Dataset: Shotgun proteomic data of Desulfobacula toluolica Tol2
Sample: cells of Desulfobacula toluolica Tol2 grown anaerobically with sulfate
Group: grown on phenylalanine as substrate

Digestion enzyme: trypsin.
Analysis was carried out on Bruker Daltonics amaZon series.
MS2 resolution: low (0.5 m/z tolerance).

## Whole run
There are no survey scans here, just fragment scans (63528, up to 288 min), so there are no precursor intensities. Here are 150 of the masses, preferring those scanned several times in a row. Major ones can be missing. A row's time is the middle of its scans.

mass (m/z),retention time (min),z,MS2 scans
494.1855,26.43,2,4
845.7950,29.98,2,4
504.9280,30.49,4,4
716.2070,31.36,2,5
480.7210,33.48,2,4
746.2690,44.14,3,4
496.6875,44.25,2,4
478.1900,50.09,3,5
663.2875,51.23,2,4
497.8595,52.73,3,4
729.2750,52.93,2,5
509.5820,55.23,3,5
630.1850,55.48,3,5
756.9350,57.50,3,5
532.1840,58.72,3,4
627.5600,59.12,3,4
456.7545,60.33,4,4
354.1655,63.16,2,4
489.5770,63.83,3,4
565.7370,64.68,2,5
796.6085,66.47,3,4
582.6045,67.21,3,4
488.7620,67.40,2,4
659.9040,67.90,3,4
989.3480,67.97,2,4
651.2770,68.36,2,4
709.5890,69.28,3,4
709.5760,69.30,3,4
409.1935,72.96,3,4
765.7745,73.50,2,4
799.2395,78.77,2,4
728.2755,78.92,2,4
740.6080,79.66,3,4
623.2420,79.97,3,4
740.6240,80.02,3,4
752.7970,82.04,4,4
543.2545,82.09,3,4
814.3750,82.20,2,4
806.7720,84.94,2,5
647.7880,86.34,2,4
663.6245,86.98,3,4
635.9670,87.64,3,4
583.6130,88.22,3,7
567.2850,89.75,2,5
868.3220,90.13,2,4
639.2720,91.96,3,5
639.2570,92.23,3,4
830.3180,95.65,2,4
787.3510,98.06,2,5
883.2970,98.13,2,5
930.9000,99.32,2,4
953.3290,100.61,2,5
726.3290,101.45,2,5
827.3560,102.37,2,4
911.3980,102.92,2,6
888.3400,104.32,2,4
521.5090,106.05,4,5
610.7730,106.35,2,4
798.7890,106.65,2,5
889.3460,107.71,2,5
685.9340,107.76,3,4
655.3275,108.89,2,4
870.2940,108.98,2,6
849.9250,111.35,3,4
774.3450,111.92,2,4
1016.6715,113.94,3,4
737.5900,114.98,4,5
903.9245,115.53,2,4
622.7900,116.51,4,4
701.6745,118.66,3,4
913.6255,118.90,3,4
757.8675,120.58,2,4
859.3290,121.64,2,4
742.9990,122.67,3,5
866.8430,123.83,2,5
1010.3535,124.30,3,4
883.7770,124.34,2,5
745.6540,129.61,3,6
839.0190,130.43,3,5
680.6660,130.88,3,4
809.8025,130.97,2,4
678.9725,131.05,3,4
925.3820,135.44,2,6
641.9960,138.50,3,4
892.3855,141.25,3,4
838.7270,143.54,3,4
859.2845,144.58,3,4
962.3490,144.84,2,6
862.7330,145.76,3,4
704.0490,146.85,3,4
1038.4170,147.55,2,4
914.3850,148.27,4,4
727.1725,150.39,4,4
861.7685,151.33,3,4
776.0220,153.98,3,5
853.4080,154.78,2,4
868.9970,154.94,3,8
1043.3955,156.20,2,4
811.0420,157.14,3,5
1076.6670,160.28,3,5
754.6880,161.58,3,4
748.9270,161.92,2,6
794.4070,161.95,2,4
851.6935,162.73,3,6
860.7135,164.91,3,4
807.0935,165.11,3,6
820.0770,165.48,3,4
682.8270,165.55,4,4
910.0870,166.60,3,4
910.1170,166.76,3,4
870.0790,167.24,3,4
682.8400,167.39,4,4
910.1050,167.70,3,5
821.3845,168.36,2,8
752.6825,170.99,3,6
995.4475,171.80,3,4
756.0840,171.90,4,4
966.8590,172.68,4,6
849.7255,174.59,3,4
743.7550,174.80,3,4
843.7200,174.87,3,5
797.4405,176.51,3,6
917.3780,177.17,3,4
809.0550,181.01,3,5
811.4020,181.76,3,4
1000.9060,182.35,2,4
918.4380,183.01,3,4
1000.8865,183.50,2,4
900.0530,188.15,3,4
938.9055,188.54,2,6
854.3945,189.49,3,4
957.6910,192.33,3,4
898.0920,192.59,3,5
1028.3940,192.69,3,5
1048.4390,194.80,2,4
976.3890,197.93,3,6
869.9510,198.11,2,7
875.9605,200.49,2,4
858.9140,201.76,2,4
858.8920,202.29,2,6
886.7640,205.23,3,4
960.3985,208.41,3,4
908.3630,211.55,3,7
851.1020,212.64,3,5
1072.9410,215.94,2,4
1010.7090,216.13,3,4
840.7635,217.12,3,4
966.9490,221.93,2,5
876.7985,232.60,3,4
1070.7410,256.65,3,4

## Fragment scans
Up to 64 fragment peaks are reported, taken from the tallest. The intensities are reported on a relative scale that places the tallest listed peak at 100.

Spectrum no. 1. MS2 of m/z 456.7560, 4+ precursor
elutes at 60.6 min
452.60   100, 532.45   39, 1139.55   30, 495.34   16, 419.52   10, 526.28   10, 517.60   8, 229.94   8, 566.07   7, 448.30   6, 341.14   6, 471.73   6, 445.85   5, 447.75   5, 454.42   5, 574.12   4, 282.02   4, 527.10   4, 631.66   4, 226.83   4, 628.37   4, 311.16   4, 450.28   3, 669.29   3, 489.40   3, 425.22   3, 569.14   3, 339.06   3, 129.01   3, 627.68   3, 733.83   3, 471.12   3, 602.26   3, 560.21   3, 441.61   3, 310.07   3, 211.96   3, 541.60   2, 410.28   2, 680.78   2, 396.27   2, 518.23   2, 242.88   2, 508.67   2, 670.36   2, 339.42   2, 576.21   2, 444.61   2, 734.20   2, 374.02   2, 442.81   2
Possible peptides:
1. TKPHVNIGTIGHIDHGK, probability 99%
Identified fragments: 129.01 (y1-H2O), 341.14 (y3), 419.52 (b12(3+)), 452.60 (precursor-H2O(4+)), 495.34 (b14(3+)), 526.28 (y15-H2O(3+)), 532.45 (y15(3+)), 628.37 (b12(2+)), 680.78 (y13(2+))

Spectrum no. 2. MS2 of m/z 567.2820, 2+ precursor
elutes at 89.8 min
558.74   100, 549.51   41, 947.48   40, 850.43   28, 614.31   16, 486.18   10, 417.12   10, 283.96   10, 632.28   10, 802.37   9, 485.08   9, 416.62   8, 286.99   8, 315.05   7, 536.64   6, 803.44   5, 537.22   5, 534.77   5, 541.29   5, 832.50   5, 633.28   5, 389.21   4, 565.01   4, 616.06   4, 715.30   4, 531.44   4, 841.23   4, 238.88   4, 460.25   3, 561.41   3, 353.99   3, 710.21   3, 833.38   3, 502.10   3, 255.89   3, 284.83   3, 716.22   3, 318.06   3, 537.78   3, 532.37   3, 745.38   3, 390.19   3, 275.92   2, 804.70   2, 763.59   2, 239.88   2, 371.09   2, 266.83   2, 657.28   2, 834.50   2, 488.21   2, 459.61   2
Possible peptides:
1. WPSMTAAITR, probability 99%
Identified fragments: 283.96 (b2), 371.09 (b3), 389.21 (y3), 416.62 (y8-H2O(2+)), 460.25 (y4), 502.10 (b4), 531.44 (y5), 558.74 (precursor-H2O(2+)), 614.31 (y6-H2O), 632.28 (y6), 633.28 (y6 isotope), 832.50 (y8-H2O), 850.43 (y8), 947.48 (y9)

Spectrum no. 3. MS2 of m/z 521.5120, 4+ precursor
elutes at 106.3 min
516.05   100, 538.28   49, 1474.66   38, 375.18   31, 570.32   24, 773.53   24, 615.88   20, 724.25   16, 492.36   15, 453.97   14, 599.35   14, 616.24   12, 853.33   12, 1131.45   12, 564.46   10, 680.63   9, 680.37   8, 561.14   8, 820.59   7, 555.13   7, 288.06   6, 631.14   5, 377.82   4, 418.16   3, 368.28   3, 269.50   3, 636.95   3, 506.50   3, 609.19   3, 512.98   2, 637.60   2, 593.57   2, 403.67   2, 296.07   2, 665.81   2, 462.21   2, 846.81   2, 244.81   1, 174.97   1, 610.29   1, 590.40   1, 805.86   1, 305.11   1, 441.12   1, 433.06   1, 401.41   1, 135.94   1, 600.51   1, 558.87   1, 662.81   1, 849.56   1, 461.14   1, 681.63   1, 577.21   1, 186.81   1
Possible peptides:
1. KHEGIAVADIPVEDAYSIR, probability 99%
Identified fragments: 269.50 (y4(2+)), 288.06 (y2), 368.28 (b7(2+)), 375.18 (y3), 377.82 (b11(3+)), 418.16 (y7-H2O(2+)), 453.97 (b13(3+)), 492.36 (b14(3+)), 516.05 (b15(3+)), 538.28 (y4), 570.32 (b16(3+)), 599.35 (b17(3+)), 609.19 (y5), 610.29 (y5 isotope), 615.88 (b12(2+)), 636.95 (b18(3+)), 680.63 (b13(2+)), 724.25 (y6), 773.53 (b15(2+)), 853.33 (y7), 1131.45 (b11), 1474.66 (b14)

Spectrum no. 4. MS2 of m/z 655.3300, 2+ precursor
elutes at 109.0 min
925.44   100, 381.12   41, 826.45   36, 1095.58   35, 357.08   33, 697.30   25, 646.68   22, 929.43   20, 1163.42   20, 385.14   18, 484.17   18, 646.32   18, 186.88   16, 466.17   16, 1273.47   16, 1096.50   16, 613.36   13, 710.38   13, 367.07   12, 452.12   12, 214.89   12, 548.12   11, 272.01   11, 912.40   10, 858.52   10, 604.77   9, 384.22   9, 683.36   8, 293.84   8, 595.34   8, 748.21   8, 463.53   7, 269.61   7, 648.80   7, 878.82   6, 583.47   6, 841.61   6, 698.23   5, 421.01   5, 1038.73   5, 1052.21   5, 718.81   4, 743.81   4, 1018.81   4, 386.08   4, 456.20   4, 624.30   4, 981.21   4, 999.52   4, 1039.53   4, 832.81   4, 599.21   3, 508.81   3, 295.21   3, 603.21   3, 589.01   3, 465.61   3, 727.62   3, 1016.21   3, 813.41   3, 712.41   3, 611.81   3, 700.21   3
Possible peptides:
1. TLGIVENMASFK, probability 99%
Identified fragments: 186.88 (a2), 214.89 (b2), 272.01 (b3), 357.08 (a4), 367.07 (b4-H2O), 381.12 (y3), 385.14 (b4), 386.08 (b4 isotope), 452.12 (y4), 456.20 (a5), 466.17 (b5-H2O), 484.17 (b5), 548.12 (y10(2+)), 583.47 (y5), 595.34 (b6-H2O), 604.77 (y11(2+)), 613.36 (b6), 646.32 (precursor-H2O(2+)), 697.30 (y6), 698.23 (y6 isotope), 710.38 (b7-NH3), 826.45 (y7), 858.52 (b8), 912.40 (b9-NH3), 925.44 (y8), 929.43 (b9), 999.52 (b10-NH3), 1095.58 (y10), 1096.50 (y10 isotope), 1163.42 (b11)

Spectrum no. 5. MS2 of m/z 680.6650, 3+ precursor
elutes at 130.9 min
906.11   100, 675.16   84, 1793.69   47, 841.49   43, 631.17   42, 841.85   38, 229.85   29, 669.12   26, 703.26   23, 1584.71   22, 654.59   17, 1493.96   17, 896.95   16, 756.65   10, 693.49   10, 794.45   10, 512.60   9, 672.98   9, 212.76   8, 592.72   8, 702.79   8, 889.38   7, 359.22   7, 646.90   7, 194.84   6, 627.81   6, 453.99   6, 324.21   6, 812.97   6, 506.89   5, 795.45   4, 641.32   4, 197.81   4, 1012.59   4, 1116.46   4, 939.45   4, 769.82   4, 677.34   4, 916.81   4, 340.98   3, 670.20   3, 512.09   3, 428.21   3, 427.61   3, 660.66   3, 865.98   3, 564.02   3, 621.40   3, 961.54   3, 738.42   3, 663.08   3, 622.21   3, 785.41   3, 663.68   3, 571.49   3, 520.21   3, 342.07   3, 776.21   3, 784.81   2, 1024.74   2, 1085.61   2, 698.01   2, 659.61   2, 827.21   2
Possible peptides:
1. TQEGIEELTDEHWLLVK, probability 99%
Identified fragments: 229.85 (b2), 520.21 (y8(2+)), 756.65 (y12(2+)), 784.81 (b13(2+)), 812.97 (y13(2+)), 841.49 (y14(2+) or b14(2+)), 896.95 (y15-H2O(2+)), 906.11 (y15(2+)), 1116.46 (b10)

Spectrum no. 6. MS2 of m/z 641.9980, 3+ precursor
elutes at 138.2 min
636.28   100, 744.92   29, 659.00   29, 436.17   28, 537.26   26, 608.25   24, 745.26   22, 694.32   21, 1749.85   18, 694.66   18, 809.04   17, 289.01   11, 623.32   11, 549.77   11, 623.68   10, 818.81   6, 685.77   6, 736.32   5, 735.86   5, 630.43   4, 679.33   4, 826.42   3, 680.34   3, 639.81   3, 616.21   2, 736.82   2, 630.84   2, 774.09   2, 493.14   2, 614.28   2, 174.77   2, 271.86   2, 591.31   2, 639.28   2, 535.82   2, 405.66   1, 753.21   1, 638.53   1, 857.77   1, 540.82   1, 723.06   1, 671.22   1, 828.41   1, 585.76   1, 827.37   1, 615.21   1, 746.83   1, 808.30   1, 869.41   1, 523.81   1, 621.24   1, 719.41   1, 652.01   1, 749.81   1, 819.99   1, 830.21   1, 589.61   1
Possible peptides:
1. AVTREEVAELFAATFNR, probability 99%
Identified fragments: 289.01 (y2), 436.17 (y3), 537.26 (y4), 549.77 (b10(2+)), 608.25 (y5), 623.32 (b11(2+)), 636.28 (precursor-H2O(3+)), 659.00 (b12(2+)), 679.33 (y6), 694.32 (b13(2+)), 735.86 (b14-H2O(2+)), 744.92 (b14(2+)), 826.42 (y7), 827.37 (y7 isotope), 1749.85 (b16)

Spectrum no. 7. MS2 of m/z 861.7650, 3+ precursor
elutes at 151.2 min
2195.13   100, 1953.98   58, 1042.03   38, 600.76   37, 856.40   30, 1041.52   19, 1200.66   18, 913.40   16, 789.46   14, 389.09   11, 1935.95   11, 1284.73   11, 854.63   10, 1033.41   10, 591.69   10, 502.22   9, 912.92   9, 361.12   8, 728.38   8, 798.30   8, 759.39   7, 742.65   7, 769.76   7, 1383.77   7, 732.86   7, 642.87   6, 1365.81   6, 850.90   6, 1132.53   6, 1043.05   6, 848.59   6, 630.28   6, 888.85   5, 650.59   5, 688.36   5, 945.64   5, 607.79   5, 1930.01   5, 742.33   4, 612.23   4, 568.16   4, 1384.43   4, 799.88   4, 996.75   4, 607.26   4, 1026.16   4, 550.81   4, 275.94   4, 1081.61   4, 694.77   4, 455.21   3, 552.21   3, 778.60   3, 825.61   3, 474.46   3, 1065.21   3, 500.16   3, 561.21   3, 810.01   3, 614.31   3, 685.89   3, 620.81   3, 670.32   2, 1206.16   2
Possible peptides:
1. FAGILQENNILAVPGTAFGGPGHFR, probability 99%
Identified fragments: 361.12 (a4), 389.09 (b4), 502.22 (b5), 550.81 (b10(2+)), 552.21 (y11(2+)), 591.69 (y12-H2O(2+)), 600.76 (y12(2+)), 630.28 (b6), 642.87 (b12(2+)), 650.59 (y13(2+)), 670.32 (y6), 685.89 (y14(2+)), 694.77 (y20(3+)), 742.65 (y15(2+)), 759.39 (b7), 789.46 (y23(3+)), 913.40 (y18(2+)), 1042.03 (y20(2+)), 1200.66 (y12), 1284.73 (b12), 1365.81 (b13-H2O), 1383.77 (b13), 1935.95 (y19-H2O), 1953.98 (y19), 2195.13 (y21)

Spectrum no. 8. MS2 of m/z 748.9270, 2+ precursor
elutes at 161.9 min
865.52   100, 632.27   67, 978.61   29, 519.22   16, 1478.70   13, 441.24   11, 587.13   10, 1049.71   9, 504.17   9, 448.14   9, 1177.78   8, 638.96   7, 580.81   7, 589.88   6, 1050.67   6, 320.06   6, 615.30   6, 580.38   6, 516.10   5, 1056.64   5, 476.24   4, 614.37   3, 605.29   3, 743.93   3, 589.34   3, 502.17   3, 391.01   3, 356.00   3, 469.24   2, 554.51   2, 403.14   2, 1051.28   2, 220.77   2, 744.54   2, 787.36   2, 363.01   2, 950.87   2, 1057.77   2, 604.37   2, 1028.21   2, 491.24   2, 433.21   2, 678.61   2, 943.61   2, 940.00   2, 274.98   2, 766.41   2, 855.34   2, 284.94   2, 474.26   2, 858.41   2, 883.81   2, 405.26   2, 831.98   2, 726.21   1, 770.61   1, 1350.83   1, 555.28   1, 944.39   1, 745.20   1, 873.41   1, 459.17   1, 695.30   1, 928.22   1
Possible peptides:
1. YGVQAIPTLIFFK, probability 99%
Identified fragments: 320.06 (b3), 441.24 (y3), 448.14 (b4), 502.17 (b5-NH3), 519.22 (b5), 554.51 (y4), 580.38 (y10-H2O(2+)), 589.34 (y10(2+)), 614.37 (b6-H2O), 615.30 (b6-NH3), 632.27 (b6), 638.96 (y11(2+)), 865.52 (y7), 978.61 (y8), 1049.71 (y9), 1050.67 (y9 isotope), 1056.64 (b10), 1057.77 (b10 isotope), 1177.78 (y10)

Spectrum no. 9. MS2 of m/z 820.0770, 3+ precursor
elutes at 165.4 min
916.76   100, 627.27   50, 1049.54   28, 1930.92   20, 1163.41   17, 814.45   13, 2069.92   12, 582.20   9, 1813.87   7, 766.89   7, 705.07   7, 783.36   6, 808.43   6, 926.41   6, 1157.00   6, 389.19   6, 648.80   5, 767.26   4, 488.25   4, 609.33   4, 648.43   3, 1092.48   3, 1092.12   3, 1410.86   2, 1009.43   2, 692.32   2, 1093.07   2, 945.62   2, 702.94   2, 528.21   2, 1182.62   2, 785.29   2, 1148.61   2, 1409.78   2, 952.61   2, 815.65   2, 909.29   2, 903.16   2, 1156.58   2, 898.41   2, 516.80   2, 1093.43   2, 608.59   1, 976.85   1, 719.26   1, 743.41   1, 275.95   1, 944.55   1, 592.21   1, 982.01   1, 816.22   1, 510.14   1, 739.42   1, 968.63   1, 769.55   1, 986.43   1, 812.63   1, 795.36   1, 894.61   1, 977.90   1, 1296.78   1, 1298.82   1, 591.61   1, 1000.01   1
Possible peptides:
1. LGEDIVPAMQGALNPESTFVLEK, probability 99%
Identified fragments: 389.19 (y3), 488.25 (y4), 528.21 (b5), 582.20 (y10(2+)), 609.33 (b6-H2O), 627.27 (b6), 648.80 (b13(2+)), 702.94 (y13(2+)), 766.89 (y14(2+)), 795.36 (b8), 814.45 (precursor-H2O(3+)), 916.76 (y17(2+)), 926.41 (b9), 1049.54 (y9), 1092.48 (b21(2+)), 1157.00 (b22(2+)), 1163.41 (y10), 1813.87 (y17-H2O), 1930.92 (y18), 2069.92 (b20)

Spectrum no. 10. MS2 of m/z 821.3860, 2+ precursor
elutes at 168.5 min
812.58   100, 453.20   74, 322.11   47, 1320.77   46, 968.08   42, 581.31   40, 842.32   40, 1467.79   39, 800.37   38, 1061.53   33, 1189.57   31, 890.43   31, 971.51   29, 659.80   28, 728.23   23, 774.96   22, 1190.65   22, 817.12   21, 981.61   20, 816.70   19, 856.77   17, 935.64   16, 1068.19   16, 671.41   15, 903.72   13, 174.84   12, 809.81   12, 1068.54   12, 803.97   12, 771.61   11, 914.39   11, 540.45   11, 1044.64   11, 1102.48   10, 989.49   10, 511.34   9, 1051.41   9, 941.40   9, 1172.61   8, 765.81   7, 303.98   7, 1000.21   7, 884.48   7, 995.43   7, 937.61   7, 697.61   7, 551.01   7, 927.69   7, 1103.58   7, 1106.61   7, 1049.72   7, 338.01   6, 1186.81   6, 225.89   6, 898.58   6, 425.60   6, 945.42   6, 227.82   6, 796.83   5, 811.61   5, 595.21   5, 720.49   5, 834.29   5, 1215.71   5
Possible peptides:
1. ALEILMENFQMFR, probability 99%
Identified fragments: 174.84 (y1), 322.11 (y2), 453.20 (y3), 540.45 (b5), 581.31 (y4), 671.41 (b6), 720.49 (y11-H2O(2+)), 728.23 (y5), 800.37 (b7), 812.58 (precursor-H2O(2+)), 842.32 (y6), 914.39 (b8), 971.51 (y7), 1044.64 (b9-NH3), 1061.53 (b9), 1102.48 (y8), 1103.58 (y8 isotope), 1172.61 (b10-NH3), 1189.57 (b10), 1190.65 (b10 isotope), 1215.71 (y9), 1320.77 (b11), 1467.79 (b12)

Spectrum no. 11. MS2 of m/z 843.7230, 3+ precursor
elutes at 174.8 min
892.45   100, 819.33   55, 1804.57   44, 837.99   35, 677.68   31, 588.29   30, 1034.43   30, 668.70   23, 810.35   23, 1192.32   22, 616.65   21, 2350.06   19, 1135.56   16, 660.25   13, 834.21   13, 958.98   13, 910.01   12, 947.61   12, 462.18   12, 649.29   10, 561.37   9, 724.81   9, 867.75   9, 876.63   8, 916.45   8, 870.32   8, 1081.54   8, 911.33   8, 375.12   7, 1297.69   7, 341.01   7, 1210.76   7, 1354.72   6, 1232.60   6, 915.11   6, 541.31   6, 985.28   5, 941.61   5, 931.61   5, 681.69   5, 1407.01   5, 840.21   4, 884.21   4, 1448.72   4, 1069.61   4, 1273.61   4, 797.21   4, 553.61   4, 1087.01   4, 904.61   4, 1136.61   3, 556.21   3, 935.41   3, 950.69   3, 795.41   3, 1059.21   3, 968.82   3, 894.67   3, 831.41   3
Possible peptides:
1. HETPFLDQLESGPWPSFVSDLK, probability 99%
Identified fragments: 375.12 (y3), 462.18 (y4), 541.31 (b9(2+)), 561.37 (y5), 588.29 (y10(2+)), 616.65 (y11(2+)), 649.29 (b11(2+)), 660.25 (y12(2+)), 668.70 (b12-H2O(2+)), 677.68 (b12(2+)), 724.81 (y13(2+)), 795.41 (y7), 810.35 (b14-H2O(2+)), 819.33 (b14(2+)), 837.99 (precursor-H2O(3+)), 840.21 (b7), 867.75 (b15(2+)), 892.45 (y8), 911.33 (b16(2+)), 985.28 (b17(2+)), 1034.43 (b18(2+)), 1135.56 (b20(2+)), 1192.32 (b21(2+)), 1210.76 (b10), 1232.60 (y11), 1297.69 (b11), 1354.72 (b12), 1448.72 (y13), 1804.57 (y16)

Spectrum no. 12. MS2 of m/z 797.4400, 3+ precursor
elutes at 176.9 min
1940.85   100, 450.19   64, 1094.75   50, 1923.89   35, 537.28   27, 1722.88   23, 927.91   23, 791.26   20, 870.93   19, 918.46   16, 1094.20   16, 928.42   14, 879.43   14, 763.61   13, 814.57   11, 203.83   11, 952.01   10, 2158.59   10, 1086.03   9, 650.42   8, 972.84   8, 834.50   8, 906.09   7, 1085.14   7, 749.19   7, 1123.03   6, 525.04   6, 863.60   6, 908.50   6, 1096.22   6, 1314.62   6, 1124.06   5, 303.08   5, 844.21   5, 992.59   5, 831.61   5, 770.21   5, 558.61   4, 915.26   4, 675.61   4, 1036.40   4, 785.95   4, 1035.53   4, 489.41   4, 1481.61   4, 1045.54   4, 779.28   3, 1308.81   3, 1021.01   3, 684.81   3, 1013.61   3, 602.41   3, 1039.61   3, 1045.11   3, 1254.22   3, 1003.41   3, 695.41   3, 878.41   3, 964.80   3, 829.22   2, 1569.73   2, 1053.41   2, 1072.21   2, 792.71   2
Possible peptides:
1. IFEVSGTKPGQELGLALLSFVGK, probability 99%
Identified fragments: 203.83 (y2), 303.08 (y3), 450.19 (y4), 489.41 (b4), 537.28 (y5), 650.42 (y6), 684.81 (b13-H2O(2+)), 763.61 (y7), 779.28 (b15(2+)), 814.57 (b16(2+)), 829.22 (y16(2+)), 834.50 (y8), 870.93 (b17(2+)), 879.43 (y17(2+)), 908.50 (y18(2+)), 918.46 (b18-H2O(2+)), 927.91 (b18(2+)), 952.01 (y19(2+)), 1035.53 (b20-H2O(2+)), 1085.14 (b21-H2O(2+)), 1086.03 (b21-NH3(2+)), 1094.20 (b21(2+)), 1722.88 (b17-H2O), 1940.85 (b19)

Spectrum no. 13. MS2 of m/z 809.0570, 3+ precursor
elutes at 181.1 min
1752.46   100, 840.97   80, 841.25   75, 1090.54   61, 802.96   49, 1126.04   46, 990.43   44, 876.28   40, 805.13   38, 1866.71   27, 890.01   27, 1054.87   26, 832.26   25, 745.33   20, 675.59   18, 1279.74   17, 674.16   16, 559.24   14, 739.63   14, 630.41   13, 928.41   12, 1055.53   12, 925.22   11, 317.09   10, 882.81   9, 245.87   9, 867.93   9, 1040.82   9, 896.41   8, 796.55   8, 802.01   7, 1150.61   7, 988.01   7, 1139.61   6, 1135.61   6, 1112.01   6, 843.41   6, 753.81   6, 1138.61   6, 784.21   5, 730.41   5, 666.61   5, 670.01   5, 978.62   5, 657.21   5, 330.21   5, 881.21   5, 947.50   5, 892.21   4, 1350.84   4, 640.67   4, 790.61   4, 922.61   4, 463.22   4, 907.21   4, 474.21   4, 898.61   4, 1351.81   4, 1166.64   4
Possible peptides:
1. IGTFQMNQDMIAQMAADIEAAR, probability 90%
Identified fragments: 317.09 (y3), 474.21 (y9(2+)), 559.24 (y5), 630.41 (y12(2+)), 640.67 (b11(2+)), 657.21 (y6-NH3), 674.16 (y6), 675.59 (b12(2+)), 739.63 (b13(2+)), 745.33 (y7), 753.81 (y14(2+)), 802.96 (precursor-H2O(3+)), 805.13 (b14(2+)), 832.26 (b15-H2O(2+) or b15-NH3(2+)), 840.97 (b15(2+)), 876.28 (b16(2+)), 925.22 (b17-H2O(2+) or b17-NH3(2+)), 947.50 (y9), 990.43 (b18(2+)), 1054.87 (b19(2+)), 1090.54 (b20(2+)), 1126.04 (b21(2+)), 1866.71 (b17)

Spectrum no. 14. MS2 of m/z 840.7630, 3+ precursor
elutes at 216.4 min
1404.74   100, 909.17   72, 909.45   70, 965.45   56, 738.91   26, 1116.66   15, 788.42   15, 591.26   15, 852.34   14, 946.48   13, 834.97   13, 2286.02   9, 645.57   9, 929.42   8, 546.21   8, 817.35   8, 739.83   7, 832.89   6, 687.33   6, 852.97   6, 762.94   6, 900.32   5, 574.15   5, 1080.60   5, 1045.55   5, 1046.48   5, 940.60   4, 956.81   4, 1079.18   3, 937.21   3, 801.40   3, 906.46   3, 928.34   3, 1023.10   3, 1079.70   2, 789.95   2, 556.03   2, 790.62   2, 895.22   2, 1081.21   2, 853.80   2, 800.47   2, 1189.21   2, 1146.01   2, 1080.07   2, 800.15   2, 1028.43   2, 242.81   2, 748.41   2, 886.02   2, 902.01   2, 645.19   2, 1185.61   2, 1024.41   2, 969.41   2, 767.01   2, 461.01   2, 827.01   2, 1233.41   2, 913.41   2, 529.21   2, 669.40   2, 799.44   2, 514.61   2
Possible peptides:
1. SFENIILEVADPVATIFFNRPK, probability 99%
Identified fragments: 574.15 (b5-NH3), 591.26 (b5), 645.57 (y11(2+)), 687.33 (b6-NH3), 762.94 (y20(3+)), 788.42 (y14(2+)), 817.35 (b7), 834.97 (precursor-H2O(3+)), 852.34 (y15(2+)), 909.17 (y16(2+)), 929.42 (b8-NH3), 946.48 (b8), 965.45 (y17(2+)), 1045.55 (b9), 1079.18 (y19(2+)), 1116.66 (b10), 1404.74 (y12)

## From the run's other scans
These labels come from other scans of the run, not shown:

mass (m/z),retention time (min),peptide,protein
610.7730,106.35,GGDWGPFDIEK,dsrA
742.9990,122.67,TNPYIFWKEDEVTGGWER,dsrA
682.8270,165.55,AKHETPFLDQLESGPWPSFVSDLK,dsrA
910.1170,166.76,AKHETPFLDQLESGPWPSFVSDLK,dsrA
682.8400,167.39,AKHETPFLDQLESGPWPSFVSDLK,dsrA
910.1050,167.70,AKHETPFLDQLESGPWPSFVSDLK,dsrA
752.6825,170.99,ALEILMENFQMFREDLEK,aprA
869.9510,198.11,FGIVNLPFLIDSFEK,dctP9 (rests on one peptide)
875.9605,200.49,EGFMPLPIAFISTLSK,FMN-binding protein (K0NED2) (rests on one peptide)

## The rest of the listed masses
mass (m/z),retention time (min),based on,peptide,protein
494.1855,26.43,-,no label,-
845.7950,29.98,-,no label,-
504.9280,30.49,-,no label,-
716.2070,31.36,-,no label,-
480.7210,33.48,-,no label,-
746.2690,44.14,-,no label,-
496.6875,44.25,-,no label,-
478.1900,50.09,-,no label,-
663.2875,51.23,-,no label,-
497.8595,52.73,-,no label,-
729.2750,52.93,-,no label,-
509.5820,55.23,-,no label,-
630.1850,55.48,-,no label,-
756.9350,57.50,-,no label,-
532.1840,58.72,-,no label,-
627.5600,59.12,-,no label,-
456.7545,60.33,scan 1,TKPHVNIGTIGHIDHGK,tuf2
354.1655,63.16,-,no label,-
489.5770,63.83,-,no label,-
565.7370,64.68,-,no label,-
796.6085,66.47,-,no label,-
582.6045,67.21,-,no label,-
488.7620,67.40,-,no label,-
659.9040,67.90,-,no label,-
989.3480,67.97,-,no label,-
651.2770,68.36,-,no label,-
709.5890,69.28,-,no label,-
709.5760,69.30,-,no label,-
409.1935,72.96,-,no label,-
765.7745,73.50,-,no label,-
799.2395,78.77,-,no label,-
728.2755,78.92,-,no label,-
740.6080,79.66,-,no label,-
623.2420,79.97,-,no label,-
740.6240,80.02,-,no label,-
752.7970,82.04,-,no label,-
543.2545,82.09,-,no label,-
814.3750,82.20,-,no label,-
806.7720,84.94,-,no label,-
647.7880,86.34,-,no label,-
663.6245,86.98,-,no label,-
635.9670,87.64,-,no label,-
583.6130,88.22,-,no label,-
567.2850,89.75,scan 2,WPSMTAAITR,dsrB
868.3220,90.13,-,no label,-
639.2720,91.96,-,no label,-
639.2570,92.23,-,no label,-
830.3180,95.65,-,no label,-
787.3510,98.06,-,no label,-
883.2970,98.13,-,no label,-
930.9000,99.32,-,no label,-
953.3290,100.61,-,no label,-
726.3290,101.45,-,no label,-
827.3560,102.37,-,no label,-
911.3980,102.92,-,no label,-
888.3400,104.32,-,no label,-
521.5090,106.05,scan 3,KHEGIAVADIPVEDAYSIR,pal
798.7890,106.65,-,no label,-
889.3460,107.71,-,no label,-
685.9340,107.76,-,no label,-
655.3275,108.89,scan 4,TLGIVENMASFK,Iron-sulfur cluster carrier protein (K0NMT9)
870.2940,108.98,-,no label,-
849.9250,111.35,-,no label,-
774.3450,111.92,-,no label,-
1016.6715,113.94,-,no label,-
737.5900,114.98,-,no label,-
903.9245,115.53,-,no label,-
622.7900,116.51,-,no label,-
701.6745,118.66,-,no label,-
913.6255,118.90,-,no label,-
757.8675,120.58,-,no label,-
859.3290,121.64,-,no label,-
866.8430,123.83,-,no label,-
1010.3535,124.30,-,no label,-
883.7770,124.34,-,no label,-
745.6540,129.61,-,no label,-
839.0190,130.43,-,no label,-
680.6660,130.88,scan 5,TQEGIEELTDEHWLLVK,dsrC
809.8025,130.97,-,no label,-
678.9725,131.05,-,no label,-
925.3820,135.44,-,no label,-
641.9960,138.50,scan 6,AVTREEVAELFAATFNR,DUF4214 domain-containing protein (K0NFB3)
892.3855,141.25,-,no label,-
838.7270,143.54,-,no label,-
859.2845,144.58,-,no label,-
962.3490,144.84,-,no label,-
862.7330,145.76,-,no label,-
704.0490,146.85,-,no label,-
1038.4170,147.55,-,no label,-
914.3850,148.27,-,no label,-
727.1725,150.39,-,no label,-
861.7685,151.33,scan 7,FAGILQENNILAVPGTAFGGPGHFR,aspC
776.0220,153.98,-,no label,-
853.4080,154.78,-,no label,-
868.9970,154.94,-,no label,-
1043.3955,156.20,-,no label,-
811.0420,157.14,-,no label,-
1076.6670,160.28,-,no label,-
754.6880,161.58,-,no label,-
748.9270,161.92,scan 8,YGVQAIPTLIFFK,trxA
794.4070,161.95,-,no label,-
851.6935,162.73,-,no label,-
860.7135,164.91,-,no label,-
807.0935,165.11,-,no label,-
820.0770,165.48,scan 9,LGEDIVPAMQGALNPESTFVLEK,ppaC
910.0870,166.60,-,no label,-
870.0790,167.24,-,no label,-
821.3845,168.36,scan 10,ALEILMENFQMFR,aprA
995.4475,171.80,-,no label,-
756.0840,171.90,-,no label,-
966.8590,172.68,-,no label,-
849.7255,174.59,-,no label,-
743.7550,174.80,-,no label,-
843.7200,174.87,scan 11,HETPFLDQLESGPWPSFVSDLK,dsrA
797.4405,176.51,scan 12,IFEVSGTKPGQELGLALLSFVGK,had
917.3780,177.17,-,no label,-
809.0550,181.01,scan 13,IGTFQMNQDMIAQMAADIEAAR,acdA5
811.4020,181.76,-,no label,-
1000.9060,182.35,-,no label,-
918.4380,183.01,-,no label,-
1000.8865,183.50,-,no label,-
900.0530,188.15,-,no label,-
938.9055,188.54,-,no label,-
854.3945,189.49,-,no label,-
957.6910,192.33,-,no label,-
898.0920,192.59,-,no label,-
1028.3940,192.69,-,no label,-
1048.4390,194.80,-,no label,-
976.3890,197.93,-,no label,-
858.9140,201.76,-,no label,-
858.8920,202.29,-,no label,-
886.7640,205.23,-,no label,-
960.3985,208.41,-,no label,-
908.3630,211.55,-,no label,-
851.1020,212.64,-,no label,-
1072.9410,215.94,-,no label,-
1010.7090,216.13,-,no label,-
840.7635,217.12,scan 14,SFENIILEVADPVATIFFNRPK,crt2
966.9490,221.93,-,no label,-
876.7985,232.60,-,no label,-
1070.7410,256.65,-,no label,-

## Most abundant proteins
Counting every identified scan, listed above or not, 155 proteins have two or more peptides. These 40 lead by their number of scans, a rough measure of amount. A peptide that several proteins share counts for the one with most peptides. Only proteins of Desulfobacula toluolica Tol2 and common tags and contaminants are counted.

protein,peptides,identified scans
"Pal: predicted phenylalanine ammonia-lyase (pal, K0N7R8)",16,108
"AprA: adenylylsulfate reductase, alpha subunit (aprA, K0ND09)",16,58
"DsrA: sulfite reductase, dissimilatory-type, subunit alpha (dsrA, K0ND70)",8,29
"DUF4214 domain-containing protein (TOL2_C14170, K0NFB3)",9,25
"Carbon monoxide dehydrogenase (cdhA, K0NEL0)",10,21
"Chaperonin GroEL (groL, K0NLE7)",8,21
"CdhE: CO dehydrogenase/acetyl-CoA synthase complex, gamma subunit (cdhE, K0NHK3)",12,19
"Pat: predicted phenylalanine aminotransferase (pat, K0NGE6)",9,19
"Conserved uncharacterized protein, DUF849 (TOL2_C18210, K0NMQ6)",8,19
"Formate--tetrahydrofolate ligase (fhs, K0NKT5)",7,18
"DsrB: sulfite reductase, dissimilatory-type, beta subunit (dsrB, K0NCW7)",6,18
"MetH: 5-methyltetrahydrofolate corrinoid/iron-sulfur protein methyltransferase (metH, K0NKT0)",7,17
"Enoyl-CoA hydratase/isomerase related to dienoyl-CoA hydratase (TOL2_C38220, K0NPB9)",7,16
"ATP synthase subunit beta (atpD, K0NN55)",7,14
"Adenylate kinase (adk, K0NFQ6)",7,14
"Elongation factor Tu (tuf2, K0NNP6)",8,13
"Aminotransferase (aspC, K0NIN9)",8,13
"ATP synthase subunit alpha (atpA, K0NGQ8)",5,13
"sulfate adenylyltransferase (sat2, K0NRF4)",3,13
"Pyruvate:ferredoxin oxidoreductase (nifJ, K0NT64)",10,12
"Carboxyl transferase (TOL2_C38230, K0NC06)",8,12
"CO-methylating acetyl-CoA synthase (cdhC, K0N5L0)",6,12
"6-oxocyclohex-1-ene-1-carbonyl-CoA hydratase (oah, K0NCL4)",5,12
"Tryptophan synthase beta chain (trpB, K0NCF8)",5,11
"Conserved uncharacterized protein (TOL2_C21810, K0NNK0)",7,10
"Indolepyruvate oxidoreductase subunit IorA (iorA2, K0N7I3)",7,10
"TonB-dependent receptor (TOL2_C37560, K0NSF6)",6,9
"PadB1: phenylacetyl-CoA:acceptor oxidoreductase, subunit B (padB1, K0N2N7)",5,9
"ThlA: acetyl-CoA acetyltransferase (thlA, K0NBH4)",5,9
"AtoD: acyl CoA:acetate/3-ketoacid CoA transferase, alpha subunit (atoD, K0NMI6)",5,9
"AcdA5: acyl-CoA dehydrogenase (acdA5, K0NPC2)",3,9
"Co-chaperonin GroES (groS, K0NEL5)",2,9
"BamB1: aldehyde:ferredoxin oxidoreductase (bamB1, K0N372)",6,8
"PyrH: uridylate kinase (Uridine monophosphate kinase) (pyrH, K0NBW4)",6,8
"Methylenetetrahydrofolate reductase (metF4, K0N9S6)",5,8
"inorganic diphosphatase (ppaC, K0NEB5)",5,8
"Catalase (katA, K0NFC6)",4,8
"Enolase (eno, K0N7R0)",3,8
"Small ribosomal subunit protein bS1 (rpsA2, K0NAU4)",5,7
"QmoB: predicted quinone interacting membrane bound oxidoreductase, subunit B (qmoB, K0NFV0)",4,7